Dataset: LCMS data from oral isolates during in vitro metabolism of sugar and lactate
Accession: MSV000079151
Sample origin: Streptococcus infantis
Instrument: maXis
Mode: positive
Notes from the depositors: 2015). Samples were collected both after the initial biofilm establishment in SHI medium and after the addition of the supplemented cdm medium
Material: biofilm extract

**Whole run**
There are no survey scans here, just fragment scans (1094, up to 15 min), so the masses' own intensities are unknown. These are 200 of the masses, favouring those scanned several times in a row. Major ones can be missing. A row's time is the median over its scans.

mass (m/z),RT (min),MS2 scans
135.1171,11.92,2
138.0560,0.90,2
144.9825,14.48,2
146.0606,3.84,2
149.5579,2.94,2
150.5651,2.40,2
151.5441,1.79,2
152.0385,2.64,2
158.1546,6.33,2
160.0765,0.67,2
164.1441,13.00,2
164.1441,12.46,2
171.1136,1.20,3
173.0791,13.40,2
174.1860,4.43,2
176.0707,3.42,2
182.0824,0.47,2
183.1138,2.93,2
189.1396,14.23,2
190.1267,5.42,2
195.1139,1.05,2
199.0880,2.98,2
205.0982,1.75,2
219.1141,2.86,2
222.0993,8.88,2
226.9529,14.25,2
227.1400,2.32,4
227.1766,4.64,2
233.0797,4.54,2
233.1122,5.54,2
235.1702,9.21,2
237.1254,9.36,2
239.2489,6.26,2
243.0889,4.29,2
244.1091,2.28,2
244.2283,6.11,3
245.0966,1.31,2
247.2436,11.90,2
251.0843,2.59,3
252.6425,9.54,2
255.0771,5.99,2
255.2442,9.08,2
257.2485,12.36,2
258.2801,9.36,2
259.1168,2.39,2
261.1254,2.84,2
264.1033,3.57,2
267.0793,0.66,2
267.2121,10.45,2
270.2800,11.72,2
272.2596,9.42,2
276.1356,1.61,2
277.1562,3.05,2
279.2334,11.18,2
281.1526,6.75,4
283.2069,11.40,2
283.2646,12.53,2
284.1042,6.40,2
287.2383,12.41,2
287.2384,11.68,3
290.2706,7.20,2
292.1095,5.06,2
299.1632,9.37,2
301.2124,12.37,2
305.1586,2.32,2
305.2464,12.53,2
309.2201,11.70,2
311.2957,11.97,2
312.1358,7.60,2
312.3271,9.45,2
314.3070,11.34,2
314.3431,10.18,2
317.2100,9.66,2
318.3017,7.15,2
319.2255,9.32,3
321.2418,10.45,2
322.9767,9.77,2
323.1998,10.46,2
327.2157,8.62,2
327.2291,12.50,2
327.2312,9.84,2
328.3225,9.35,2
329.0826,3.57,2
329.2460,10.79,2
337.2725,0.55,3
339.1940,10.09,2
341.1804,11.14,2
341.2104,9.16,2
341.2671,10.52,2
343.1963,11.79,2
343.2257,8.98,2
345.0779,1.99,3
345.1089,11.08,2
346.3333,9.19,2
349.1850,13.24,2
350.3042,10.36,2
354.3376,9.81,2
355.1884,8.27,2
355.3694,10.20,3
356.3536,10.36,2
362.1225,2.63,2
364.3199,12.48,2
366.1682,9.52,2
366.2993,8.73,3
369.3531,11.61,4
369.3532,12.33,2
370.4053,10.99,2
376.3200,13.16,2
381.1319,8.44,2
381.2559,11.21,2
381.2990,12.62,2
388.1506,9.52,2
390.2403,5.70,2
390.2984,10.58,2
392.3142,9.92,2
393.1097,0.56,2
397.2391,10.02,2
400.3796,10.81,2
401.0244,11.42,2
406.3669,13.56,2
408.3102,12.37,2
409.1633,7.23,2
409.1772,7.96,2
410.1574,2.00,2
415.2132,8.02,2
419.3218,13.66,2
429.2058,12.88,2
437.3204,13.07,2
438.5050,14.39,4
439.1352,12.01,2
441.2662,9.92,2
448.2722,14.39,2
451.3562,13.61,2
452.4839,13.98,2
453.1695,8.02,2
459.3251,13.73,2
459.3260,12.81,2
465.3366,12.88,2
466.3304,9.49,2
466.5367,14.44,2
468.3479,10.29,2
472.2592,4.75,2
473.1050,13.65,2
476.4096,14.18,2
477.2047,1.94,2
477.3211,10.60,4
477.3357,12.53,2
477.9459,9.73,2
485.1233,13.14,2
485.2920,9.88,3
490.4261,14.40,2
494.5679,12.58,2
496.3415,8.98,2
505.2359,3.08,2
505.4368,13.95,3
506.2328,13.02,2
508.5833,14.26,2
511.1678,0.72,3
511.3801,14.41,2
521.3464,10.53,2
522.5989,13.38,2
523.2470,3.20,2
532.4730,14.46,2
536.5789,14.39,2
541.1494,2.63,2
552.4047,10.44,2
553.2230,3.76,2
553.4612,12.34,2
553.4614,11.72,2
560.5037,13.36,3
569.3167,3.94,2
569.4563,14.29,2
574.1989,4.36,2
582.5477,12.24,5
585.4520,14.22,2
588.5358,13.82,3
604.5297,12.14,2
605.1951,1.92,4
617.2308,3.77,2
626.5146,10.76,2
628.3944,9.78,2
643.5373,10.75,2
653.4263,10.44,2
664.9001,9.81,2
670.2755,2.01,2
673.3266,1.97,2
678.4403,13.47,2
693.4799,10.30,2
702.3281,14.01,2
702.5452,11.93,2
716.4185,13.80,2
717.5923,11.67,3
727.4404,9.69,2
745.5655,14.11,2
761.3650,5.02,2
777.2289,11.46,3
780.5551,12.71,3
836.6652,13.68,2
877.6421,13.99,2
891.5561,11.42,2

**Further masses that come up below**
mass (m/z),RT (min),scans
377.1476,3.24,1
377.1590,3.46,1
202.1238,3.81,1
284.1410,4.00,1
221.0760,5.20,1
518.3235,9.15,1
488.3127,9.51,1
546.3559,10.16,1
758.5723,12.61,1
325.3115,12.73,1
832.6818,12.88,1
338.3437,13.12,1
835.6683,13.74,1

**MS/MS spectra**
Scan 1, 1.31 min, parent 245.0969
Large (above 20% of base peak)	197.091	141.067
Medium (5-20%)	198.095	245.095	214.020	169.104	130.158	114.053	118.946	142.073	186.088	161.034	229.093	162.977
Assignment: Tentatively CSCCC1NC(=O)C2CC(O)CN2C1=O or a related isomer (C10H16N2O3S, [M+H]+). This scan alone may not settle the call.
Peaks: 114.053: C5H8NO2+ loss of C5H9NOS | 141.067: C6H9N2O2+ loss of C4H8OS | 197.091: C9H13N2O3+ loss of CH4S | 245.095: C10H17N2O3S+ precursor

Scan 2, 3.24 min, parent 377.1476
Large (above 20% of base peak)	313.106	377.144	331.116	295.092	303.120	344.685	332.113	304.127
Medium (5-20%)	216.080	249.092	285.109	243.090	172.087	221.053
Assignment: [M+H]+ of C17H20N4O6; best candidate, uncertain: Riboflavin, Cc1cc2nc3c(=O)[nH]c(=O)nc-3n(CC(O)C(O)C(O)CO)c2cc1C.
Ranked candidates for C17H20N4O6 [M+H]+: 62% Riboflavin, Cc1cc2nc3c(=O)[nH]c(=O)nc-3n(CC(O)C(O)C(O)CO)c2cc1C | 38% something else
Peaks: 172.087: C10H10N3+ | 216.080: C16H10N+ | 243.090: C12H11N4O2+ loss of C5H10O4 | 285.109: C12H17N2O6+ loss of C5H4N2 | 295.092: C13H15N2O6+ loss of C4H6N2 | 304.127: C15H18N3O4+ loss of C2H3NO2 | 377.144: C17H21N4O6+ precursor

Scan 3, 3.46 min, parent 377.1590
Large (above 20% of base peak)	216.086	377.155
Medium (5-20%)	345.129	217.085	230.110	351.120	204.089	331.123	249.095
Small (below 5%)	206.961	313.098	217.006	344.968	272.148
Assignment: [M+H]+ of C16H20N6O5; best candidate, uncertain: COC(=O)NC(CCc1c(C)nc2n(C)c3nc[nH]c3c(=O)n12)C(=O)OC. This scan alone may not settle the call.
Ranked candidates for C16H20N6O5 [M+H]+: 62% COC(=O)NC(CCc1c(C)nc2n(C)c3nc[nH]c3c(=O)n12)C(=O)OC | 38% something else
Peaks: 249.095: C6H13N6O5+ loss of C10H8 | 345.129: C15H17N6O4+ loss of CH4O | 377.155: C16H21N6O5+ precursor

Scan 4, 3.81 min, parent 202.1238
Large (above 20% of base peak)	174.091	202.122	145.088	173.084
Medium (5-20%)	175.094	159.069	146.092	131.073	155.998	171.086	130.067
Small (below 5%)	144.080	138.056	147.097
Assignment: [M+H]+ of C13H15NO; best candidate, uncertain: 6-ethoxy-2,4-dimethylquinoline, CCOc1ccc2nc(C)cc(C)c2c1.
Ranked candidates for C13H15NO [M+H]+: 63% 6-ethoxy-2,4-dimethylquinoline, CCOc1ccc2nc(C)cc(C)c2c1 | 37% something else
Peaks: 130.067: C9H8N+ loss of C4H8O | 144.080: C10H10N+ loss of C3H6O | 174.091: C11H12NO+ loss of C2H4 | 202.122: C13H16NO+ precursor

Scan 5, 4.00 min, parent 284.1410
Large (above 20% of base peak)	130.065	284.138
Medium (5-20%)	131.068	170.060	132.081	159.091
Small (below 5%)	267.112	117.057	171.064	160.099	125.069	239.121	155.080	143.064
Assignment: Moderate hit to cyclo(L-Trp-L-Pro), O=C1NC(Cc2c[nH]c3ccccc23)C(=O)N2CCCC12; C16H17N3O2 as [M+H]+. The formula is firmer than the structure. Belongs to Organic acids and derivatives / Carboxylic acids and derivatives.
Peaks: 125.069: C6H9N2O+ loss of C10H9NO | 130.065: C9H8N+ loss of C7H10N2O2 | 132.081: C9H10N+ loss of C7H8N2O2 | 155.080: C7H11N2O2+ loss of C9H7N | 159.091: C10H11N2+ loss of C6H7NO2 | 170.060: C11H8NO+ loss of C5H10N2O | 284.138: C16H18N3O2+ precursor

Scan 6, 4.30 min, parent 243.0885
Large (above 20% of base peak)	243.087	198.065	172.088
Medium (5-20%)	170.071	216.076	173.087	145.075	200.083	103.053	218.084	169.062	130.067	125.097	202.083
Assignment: [M+H]+ of C12H10N4O2; best candidate, uncertain: lumichrome, Cc1cc2nc3[nH]c(=O)[nH]c(=O)c3nc2cc1C. Class: Pteridines and derivatives.
Ranked candidates for C12H10N4O2 [M+H]+: 62% lumichrome, Cc1cc2nc3[nH]c(=O)[nH]c(=O)c3nc2cc1C | 6% 9,10-dimethylbenzo[g]pteridine-2,4-dione, Cc1cccc2nc3c(=O)[nH]c(=O)nc-3n(C)c12 | 3% 6,10-dimethylbenzo[g]pteridine-2,4-dione, Cc1cccc2c1nc1c(=O)[nH]c(=O)nc-1n2C | 29% something else
Peaks: 103.053: C8H7+ loss of C4H4N4O2 | 130.067: C9H8N+ loss of C3H3N3O2 | 145.075: C9H9N2+ loss of C3H2N2O2 | 170.071: C10H8N3+ loss of C2H3NO2 | 172.088: C10H10N3+ loss of C2HNO2 | 198.065: C11H8N3O+ loss of CH3NO | 200.083: C11H10N3O+ loss of HNCO | 216.076: C11H10N3O2+ loss of HCN | 243.087: C12H11N4O2+ precursor

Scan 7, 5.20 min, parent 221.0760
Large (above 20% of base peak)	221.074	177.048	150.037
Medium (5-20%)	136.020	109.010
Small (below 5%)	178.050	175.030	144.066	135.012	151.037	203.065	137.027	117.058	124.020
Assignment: Neutral formula C11H12N2OS ([M+H]+); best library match 2-(4-Morpholinyl)benzothiazole, SMILES c1ccc2sc(N3CCOCC3)nc2c1. Regioisomers cannot be ruled out by MS2. Class: Organoheterocyclic compounds > Benzothiazoles.
Peaks: 109.010: C6H5S+ loss of C5H8N2O | 124.020: C6H6NS+ loss of C5H7NO | 136.020: C7H6NS+ (*c1nc2ccccc2s1) | 150.037: C8H8NS+ loss of C3H5NO | 175.030: C9H7N2S+ loss of C2H6O | 177.048: C9H9N2S+ loss of C2H4O | 203.065: C11H11N2S+ loss of H2O | 221.074: C11H13N2OS+ precursor

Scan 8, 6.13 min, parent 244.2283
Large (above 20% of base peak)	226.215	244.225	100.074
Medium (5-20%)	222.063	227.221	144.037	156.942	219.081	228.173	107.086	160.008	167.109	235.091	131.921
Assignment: C14H30NO2+; most likely C14H29NO2 as [M+H]+. No structure assigned.
Ranked candidates for C14H29NO2 [M+H]+: 9% CCCCCCC(O)CCCN1CCOCC1 (in silico) | 5% 4-hydroxy-N-nonylpentanamide, CCCCCCCCCNC(=O)CCC(C)O | 4% 3-dehydrotetradecasphinganine, CCCCCCCCCCCC(=O)C(N)CO | 82% something else
Peaks: 100.074: C5H10NO+ loss of C9H20O | 107.086: C8H11+ | 226.215: C14H28NO+ loss of H2O | 244.225: C14H30NO2+ precursor

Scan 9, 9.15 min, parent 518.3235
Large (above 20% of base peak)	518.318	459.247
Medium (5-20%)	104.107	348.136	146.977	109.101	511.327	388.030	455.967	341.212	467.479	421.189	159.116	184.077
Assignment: Tentatively the lipid LPC 16:0 (C24H50NO7P, [M+Na]+).

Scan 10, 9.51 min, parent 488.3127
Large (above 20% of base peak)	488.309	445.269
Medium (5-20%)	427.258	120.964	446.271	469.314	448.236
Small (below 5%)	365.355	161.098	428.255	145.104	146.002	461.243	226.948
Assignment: Tentatively the lipid LPE O-18:1 (C23H48NO6P, [M+Na]+).
Peaks: 427.258: C21H41NaO5P+ loss of C2H7NO | 428.255: C20H40NNaO5P+ loss of C3H8O | 445.269: C21H43NaO6P+ loss of C2H5N | 488.309: C23H48NNaO6P+ precursor

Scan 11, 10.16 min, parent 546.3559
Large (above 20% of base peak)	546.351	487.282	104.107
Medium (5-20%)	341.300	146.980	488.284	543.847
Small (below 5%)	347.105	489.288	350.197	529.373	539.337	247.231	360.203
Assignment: Tentatively the lipid LPC 18:0 (C26H54NO7P, [M+Na]+).
Peaks: 104.107: C5H14NO+ | 341.300: C21H41O3+ | 487.282: C23H45NaO7P+ loss of C3H9N

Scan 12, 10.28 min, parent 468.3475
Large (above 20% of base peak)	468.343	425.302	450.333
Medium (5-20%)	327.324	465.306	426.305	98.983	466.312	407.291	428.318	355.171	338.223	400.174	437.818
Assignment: Probably LPE O-18:0, C23H50NO6P, as [M+H]+. This scan alone may not settle the call.
Peaks: 98.983: H4O4P+ | 327.324: C21H43O2+ loss of C2H8NO4P | 407.291: C21H44O5P+ loss of C2H7NO | 425.302: C21H46O6P+ loss of C2H5N | 428.318: C20H47NO6P+ loss of C3H4 | 450.333: C23H49NO5P+ loss of H2O | 468.343: C23H51NO6P+ precursor

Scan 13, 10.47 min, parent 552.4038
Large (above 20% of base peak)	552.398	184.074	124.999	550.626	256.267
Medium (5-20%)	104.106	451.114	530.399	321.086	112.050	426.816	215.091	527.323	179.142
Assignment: LPC 20:0, C28H58NO7P, [M+H]+; lysophosphatidylcholine by its class-specific fragments. Branching and the place of the chain on the backbone are not determined.
Peaks: 104.106: C5H14NO+ | 124.999: C2H6O4P+ | 179.142: C12H19O+ | 552.398: C28H59NO7P+ precursor

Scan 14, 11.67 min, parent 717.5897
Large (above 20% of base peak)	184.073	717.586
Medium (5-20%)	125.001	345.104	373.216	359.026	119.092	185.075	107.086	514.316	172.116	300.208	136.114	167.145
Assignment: SM 35:1;O2, C40H81N2O6P, [M+H]+; sphingomyelin by its class-specific fragments.
Peaks: 107.086: C8H11+ | 125.001: C2H6O4P+ | 184.073: C5H15NO4P+ | 717.586: C40H82N2O6P+ precursor

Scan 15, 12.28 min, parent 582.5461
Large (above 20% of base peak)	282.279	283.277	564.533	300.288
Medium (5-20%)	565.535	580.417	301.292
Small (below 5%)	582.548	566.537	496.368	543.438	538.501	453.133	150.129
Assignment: C36H72NO4+; most likely C36H71NO4 as [M+H]+. No structure assigned.
Peaks: 282.279: C18H36NO+ | 300.288: C18H38NO2+ | 564.533: C36H70NO3+ loss of H2O | 582.548: C36H72NO4+ precursor

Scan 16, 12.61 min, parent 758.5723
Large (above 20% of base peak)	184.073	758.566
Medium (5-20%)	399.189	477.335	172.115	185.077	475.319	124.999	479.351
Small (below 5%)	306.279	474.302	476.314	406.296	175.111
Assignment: Level 3: PC 34:2 | C42H80NO8P | [M+H]+.
Peaks: 124.999: C2H6O4P+ | 184.073: C5H15NO4P+ | 306.279: C20H36NO+ | 406.296: C24H40NO4+ | 475.319: C25H48O6P+ | 476.314: C24H47NO6P+ | 477.335: C25H50O6P+ | 479.351: C25H52O6P+ | 758.566: C42H81NO8P+ precursor

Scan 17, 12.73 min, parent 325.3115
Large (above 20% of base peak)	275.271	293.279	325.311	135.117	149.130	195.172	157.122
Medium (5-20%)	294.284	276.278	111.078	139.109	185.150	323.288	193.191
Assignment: Probably FA 20:1 methyl ester, C21H40O2, as [M+H]+. Some main peaks are unassigned, so the spectrum may be mixed.

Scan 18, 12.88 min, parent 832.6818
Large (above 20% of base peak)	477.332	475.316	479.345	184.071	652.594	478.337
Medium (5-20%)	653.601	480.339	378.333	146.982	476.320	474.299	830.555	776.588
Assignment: Tentatively the lipid PC 39:0 (C47H94NO8P, [M+H]+).
Peaks: 184.071: C5H15NO4P+ | 378.333: C24H44NO2+ | 475.316: C25H48O6P+ | 477.332: C25H50O6P+ | 479.345: C25H52O6P+ | 480.339: C24H51NO6P+

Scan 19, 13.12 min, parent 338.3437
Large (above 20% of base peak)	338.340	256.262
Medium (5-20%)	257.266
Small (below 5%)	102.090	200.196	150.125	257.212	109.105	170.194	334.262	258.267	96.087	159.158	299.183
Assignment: Tentatively N-cyclohexylhexadecanamide, CCCCCCCCCCCCCCCC(=O)NC1CCCCC1 or a related isomer (C22H43NO, [M+H]+). This scan alone may not settle the call.
Peaks: 102.090: C5H12NO+ | 256.262: C16H34NO+ loss of C6H10 | 338.340: C22H44NO+ precursor

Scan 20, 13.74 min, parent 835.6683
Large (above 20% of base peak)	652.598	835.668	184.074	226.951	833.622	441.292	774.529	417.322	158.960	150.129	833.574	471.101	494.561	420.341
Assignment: Tentatively the lipid SM 42:2;O2 (C47H93N2O6P, [M+Na]+). This ion alone may not settle the call.
Peaks: 150.129: C10H16N+ | 494.561: C34H72N+ | 835.668: C47H93N2NaO6P+ precursor

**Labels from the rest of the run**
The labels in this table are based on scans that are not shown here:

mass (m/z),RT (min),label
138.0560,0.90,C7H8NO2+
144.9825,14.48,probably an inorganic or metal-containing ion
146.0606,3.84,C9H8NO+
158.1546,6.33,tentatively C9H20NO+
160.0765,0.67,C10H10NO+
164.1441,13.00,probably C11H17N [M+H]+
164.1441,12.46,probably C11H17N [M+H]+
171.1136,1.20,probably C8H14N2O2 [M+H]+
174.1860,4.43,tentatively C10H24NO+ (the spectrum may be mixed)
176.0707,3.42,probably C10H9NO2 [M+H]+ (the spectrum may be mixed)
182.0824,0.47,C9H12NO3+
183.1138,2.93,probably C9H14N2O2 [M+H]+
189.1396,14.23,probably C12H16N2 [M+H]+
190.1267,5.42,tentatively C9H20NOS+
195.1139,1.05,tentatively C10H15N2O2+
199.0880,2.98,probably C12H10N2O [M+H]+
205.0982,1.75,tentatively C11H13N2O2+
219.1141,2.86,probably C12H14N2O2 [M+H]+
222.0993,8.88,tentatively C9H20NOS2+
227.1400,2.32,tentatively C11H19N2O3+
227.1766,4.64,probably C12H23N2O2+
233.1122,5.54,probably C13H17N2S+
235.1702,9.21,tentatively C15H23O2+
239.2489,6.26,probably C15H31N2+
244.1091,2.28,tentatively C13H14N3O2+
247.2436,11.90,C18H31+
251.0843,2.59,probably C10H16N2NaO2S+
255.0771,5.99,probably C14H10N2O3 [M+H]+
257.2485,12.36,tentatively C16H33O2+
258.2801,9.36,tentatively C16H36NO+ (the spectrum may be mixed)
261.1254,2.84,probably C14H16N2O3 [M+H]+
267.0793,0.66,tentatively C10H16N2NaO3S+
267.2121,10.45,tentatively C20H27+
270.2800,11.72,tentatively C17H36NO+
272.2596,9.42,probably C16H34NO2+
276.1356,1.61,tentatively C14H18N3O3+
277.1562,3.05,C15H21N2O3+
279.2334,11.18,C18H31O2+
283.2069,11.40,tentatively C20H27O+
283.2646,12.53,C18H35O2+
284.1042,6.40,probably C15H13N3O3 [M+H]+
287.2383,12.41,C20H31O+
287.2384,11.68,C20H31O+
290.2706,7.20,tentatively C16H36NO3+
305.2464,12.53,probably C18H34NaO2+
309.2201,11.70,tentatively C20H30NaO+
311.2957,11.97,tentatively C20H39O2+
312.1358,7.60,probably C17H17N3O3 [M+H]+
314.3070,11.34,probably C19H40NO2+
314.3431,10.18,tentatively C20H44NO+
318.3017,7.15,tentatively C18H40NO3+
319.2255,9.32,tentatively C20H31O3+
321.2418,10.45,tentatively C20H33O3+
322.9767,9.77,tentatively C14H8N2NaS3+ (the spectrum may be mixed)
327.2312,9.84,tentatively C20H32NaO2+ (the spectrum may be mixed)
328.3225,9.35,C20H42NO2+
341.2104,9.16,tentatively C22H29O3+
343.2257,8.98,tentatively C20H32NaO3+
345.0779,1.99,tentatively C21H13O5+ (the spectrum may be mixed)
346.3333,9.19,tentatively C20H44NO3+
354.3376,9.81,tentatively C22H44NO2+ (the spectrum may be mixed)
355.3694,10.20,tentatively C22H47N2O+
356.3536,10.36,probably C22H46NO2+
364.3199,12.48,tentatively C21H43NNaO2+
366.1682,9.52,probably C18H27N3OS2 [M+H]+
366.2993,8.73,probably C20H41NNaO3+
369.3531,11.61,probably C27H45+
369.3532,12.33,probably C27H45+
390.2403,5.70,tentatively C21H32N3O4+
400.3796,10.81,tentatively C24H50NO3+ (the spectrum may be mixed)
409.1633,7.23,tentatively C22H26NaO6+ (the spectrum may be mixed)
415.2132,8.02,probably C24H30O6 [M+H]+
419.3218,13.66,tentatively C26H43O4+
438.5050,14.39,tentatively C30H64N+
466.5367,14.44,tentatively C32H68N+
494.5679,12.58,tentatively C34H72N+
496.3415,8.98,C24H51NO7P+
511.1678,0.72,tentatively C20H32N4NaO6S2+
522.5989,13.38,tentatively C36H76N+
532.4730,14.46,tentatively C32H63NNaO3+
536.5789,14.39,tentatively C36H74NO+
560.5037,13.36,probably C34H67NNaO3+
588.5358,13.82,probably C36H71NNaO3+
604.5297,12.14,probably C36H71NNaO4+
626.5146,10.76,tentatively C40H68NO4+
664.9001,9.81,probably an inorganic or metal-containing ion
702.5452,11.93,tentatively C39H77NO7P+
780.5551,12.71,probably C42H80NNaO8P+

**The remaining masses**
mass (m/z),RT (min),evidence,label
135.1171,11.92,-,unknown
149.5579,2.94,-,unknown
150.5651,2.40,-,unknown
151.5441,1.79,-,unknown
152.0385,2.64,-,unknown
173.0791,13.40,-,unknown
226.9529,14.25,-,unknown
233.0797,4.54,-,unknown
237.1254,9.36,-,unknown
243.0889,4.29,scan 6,"tentatively lumichrome, C12H10N4O2 [M+H]+"
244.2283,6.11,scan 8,probably C14H29NO2 [M+H]+
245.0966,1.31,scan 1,"tentatively CSCCC1NC(=O)C2CC(O)CN2C1=O or an isomer, C10H16N2O3S [M+H]+"
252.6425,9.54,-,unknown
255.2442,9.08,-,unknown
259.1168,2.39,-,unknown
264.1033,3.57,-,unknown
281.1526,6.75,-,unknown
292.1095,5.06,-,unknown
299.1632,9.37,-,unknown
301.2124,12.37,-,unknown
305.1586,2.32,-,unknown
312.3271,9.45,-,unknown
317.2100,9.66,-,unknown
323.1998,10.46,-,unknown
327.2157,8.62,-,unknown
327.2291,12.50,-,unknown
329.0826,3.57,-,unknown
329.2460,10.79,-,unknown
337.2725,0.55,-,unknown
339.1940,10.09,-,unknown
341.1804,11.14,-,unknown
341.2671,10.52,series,"probably an ethoxylated polymer, one of a series 44.026 Da apart in neutral mass"
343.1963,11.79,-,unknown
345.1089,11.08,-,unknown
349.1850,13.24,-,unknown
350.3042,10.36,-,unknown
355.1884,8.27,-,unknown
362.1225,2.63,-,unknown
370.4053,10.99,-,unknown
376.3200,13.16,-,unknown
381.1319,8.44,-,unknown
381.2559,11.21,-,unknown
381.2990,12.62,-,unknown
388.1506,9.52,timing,probably [M+Na]+ of the molecule that gives 366.1682 (C18H27N3OS2)
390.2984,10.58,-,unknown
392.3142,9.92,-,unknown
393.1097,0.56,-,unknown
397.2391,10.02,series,"probably an ethoxylated polymer, one of a series 44.026 Da apart in neutral mass"
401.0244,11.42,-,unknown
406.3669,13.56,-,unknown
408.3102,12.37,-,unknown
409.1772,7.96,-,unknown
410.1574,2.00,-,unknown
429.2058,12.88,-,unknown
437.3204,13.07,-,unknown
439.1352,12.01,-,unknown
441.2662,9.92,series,"probably an ethoxylated polymer, one of a series 44.026 Da apart in neutral mass"
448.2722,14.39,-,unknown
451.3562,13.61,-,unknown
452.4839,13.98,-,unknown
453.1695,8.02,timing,probably [M+K]+ of the molecule that gives 415.2132 (C24H30O6)
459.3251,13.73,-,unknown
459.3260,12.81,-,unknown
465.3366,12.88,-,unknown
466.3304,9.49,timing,probably [M+H]+ of the molecule that gives 488.3127 (tentatively LPE O-18:1)
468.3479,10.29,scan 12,"likely LPE O-18:0, C23H50NO6P [M+H]+"
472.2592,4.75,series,"probably an ethoxylated polymer, one of a series 44.026 Da apart in neutral mass"
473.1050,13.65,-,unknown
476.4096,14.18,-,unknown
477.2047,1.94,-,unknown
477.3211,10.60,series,"probably an ethoxylated polymer, one of a series 44.026 Da apart in neutral mass"
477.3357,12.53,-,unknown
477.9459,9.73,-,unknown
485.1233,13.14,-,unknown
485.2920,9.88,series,"probably an ethoxylated polymer, one of a series 44.026 Da apart in neutral mass"
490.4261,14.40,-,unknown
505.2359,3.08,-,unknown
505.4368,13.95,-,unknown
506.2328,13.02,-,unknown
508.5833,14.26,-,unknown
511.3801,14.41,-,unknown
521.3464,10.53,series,"probably an ethoxylated polymer, one of a series 44.026 Da apart in neutral mass"
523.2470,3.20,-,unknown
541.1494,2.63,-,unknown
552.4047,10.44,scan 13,"LPC 20:0, C28H58NO7P [M+H]+"
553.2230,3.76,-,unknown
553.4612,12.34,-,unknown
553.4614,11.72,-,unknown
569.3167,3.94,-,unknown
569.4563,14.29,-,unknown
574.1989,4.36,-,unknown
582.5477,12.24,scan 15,probably C36H71NO4 [M+H]+
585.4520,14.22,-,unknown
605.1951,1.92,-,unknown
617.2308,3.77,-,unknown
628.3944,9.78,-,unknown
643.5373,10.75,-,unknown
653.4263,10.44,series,"probably an ethoxylated polymer, one of a series 44.026 Da apart in neutral mass"
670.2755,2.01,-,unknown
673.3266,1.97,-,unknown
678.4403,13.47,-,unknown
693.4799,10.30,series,"probably an ethoxylated polymer, one of a series 44.026 Da apart in neutral mass"
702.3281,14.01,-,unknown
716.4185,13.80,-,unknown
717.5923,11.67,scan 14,"SM 35:1;O2, C40H81N2O6P [M+H]+"
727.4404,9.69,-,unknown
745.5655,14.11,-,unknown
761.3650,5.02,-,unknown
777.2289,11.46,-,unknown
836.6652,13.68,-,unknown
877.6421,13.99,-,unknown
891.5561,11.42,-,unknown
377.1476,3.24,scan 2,"tentatively Riboflavin, C17H20N4O6 [M+H]+"
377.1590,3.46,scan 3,"tentatively COC(=O)NC(CCc1c(C)nc2n(C)c3nc[nH]c3c(=O)n12)C(=O)OC, C16H20N6O5 [M+H]+"
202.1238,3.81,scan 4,"tentatively 6-ethoxy-2,4-dimethylquinoline, C13H15NO [M+H]+"
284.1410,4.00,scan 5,"tentatively cyclo(L-Trp-L-Pro) or an isomer, C16H17N3O2 [M+H]+"
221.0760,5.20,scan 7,"putatively 2-(4-Morpholinyl)benzothiazole, C11H12N2OS [M+H]+, usually a lab contaminant"
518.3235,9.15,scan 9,"tentatively LPC 16:0, C24H50NO7P [M+Na]+"
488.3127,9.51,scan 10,"tentatively LPE O-18:1, C23H48NO6P [M+Na]+"
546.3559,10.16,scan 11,"tentatively LPC 18:0, C26H54NO7P [M+Na]+"
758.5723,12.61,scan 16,"PC 34:2, C42H80NO8P [M+H]+"
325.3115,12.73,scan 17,"likely FA 20:1 methyl ester, C21H40O2 [M+H]+ (the spectrum may be mixed)"
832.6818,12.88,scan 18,"tentatively PC 39:0, C47H94NO8P [M+H]+"
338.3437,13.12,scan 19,"tentatively N-cyclohexylhexadecanamide or an isomer, C22H43NO [M+H]+, usually a lab contaminant"
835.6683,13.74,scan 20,"tentatively SM 42:2;O2, C47H93N2O6P [M+Na]+"

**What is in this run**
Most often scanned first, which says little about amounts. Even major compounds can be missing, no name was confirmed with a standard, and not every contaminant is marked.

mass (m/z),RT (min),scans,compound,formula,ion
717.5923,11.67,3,SM 35:1;O2,C40H81N2O6P,[M+H]+
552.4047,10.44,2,LPC 20:0,C28H58NO7P,[M+H]+
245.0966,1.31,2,tentatively CSCCC1NC(=O)C2CC(O)CN2C1=O or an isomer,C10H16N2O3S,[M+H]+
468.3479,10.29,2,likely LPE O-18:0,C23H50NO6P,[M+H]+
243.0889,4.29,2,tentatively lumichrome,C12H10N4O2,[M+H]+
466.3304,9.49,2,tentatively LPE O-18:1,C23H48NO6P,probably [M+H]+
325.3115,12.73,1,likely FA 20:1 methyl ester (the spectrum may be mixed),C21H40O2,[M+H]+
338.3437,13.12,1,"tentatively N-cyclohexylhexadecanamide or an isomer, usually a lab contaminant",C22H43NO,[M+H]+
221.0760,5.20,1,"putatively 2-(4-Morpholinyl)benzothiazole, usually a lab contaminant",C11H12N2OS,[M+H]+
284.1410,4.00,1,tentatively cyclo(L-Trp-L-Pro) or an isomer,C16H17N3O2,[M+H]+
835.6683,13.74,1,tentatively SM 42:2;O2,C47H93N2O6P,[M+Na]+
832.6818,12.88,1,tentatively PC 39:0,C47H94NO8P,[M+H]+
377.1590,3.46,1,tentatively COC(=O)NC(CCc1c(C)nc2n(C)c3nc[nH]c3c(=O)n12)C(=O)OC,C16H20N6O5,[M+H]+
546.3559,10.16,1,tentatively LPC 18:0,C26H54NO7P,[M+Na]+
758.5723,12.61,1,PC 34:2,C42H80NO8P,[M+H]+
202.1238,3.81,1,"tentatively 6-ethoxy-2,4-dimethylquinoline",C13H15NO,[M+H]+
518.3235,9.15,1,tentatively LPC 16:0,C24H50NO7P,[M+Na]+
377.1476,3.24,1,tentatively Riboflavin,C17H20N4O6,[M+H]+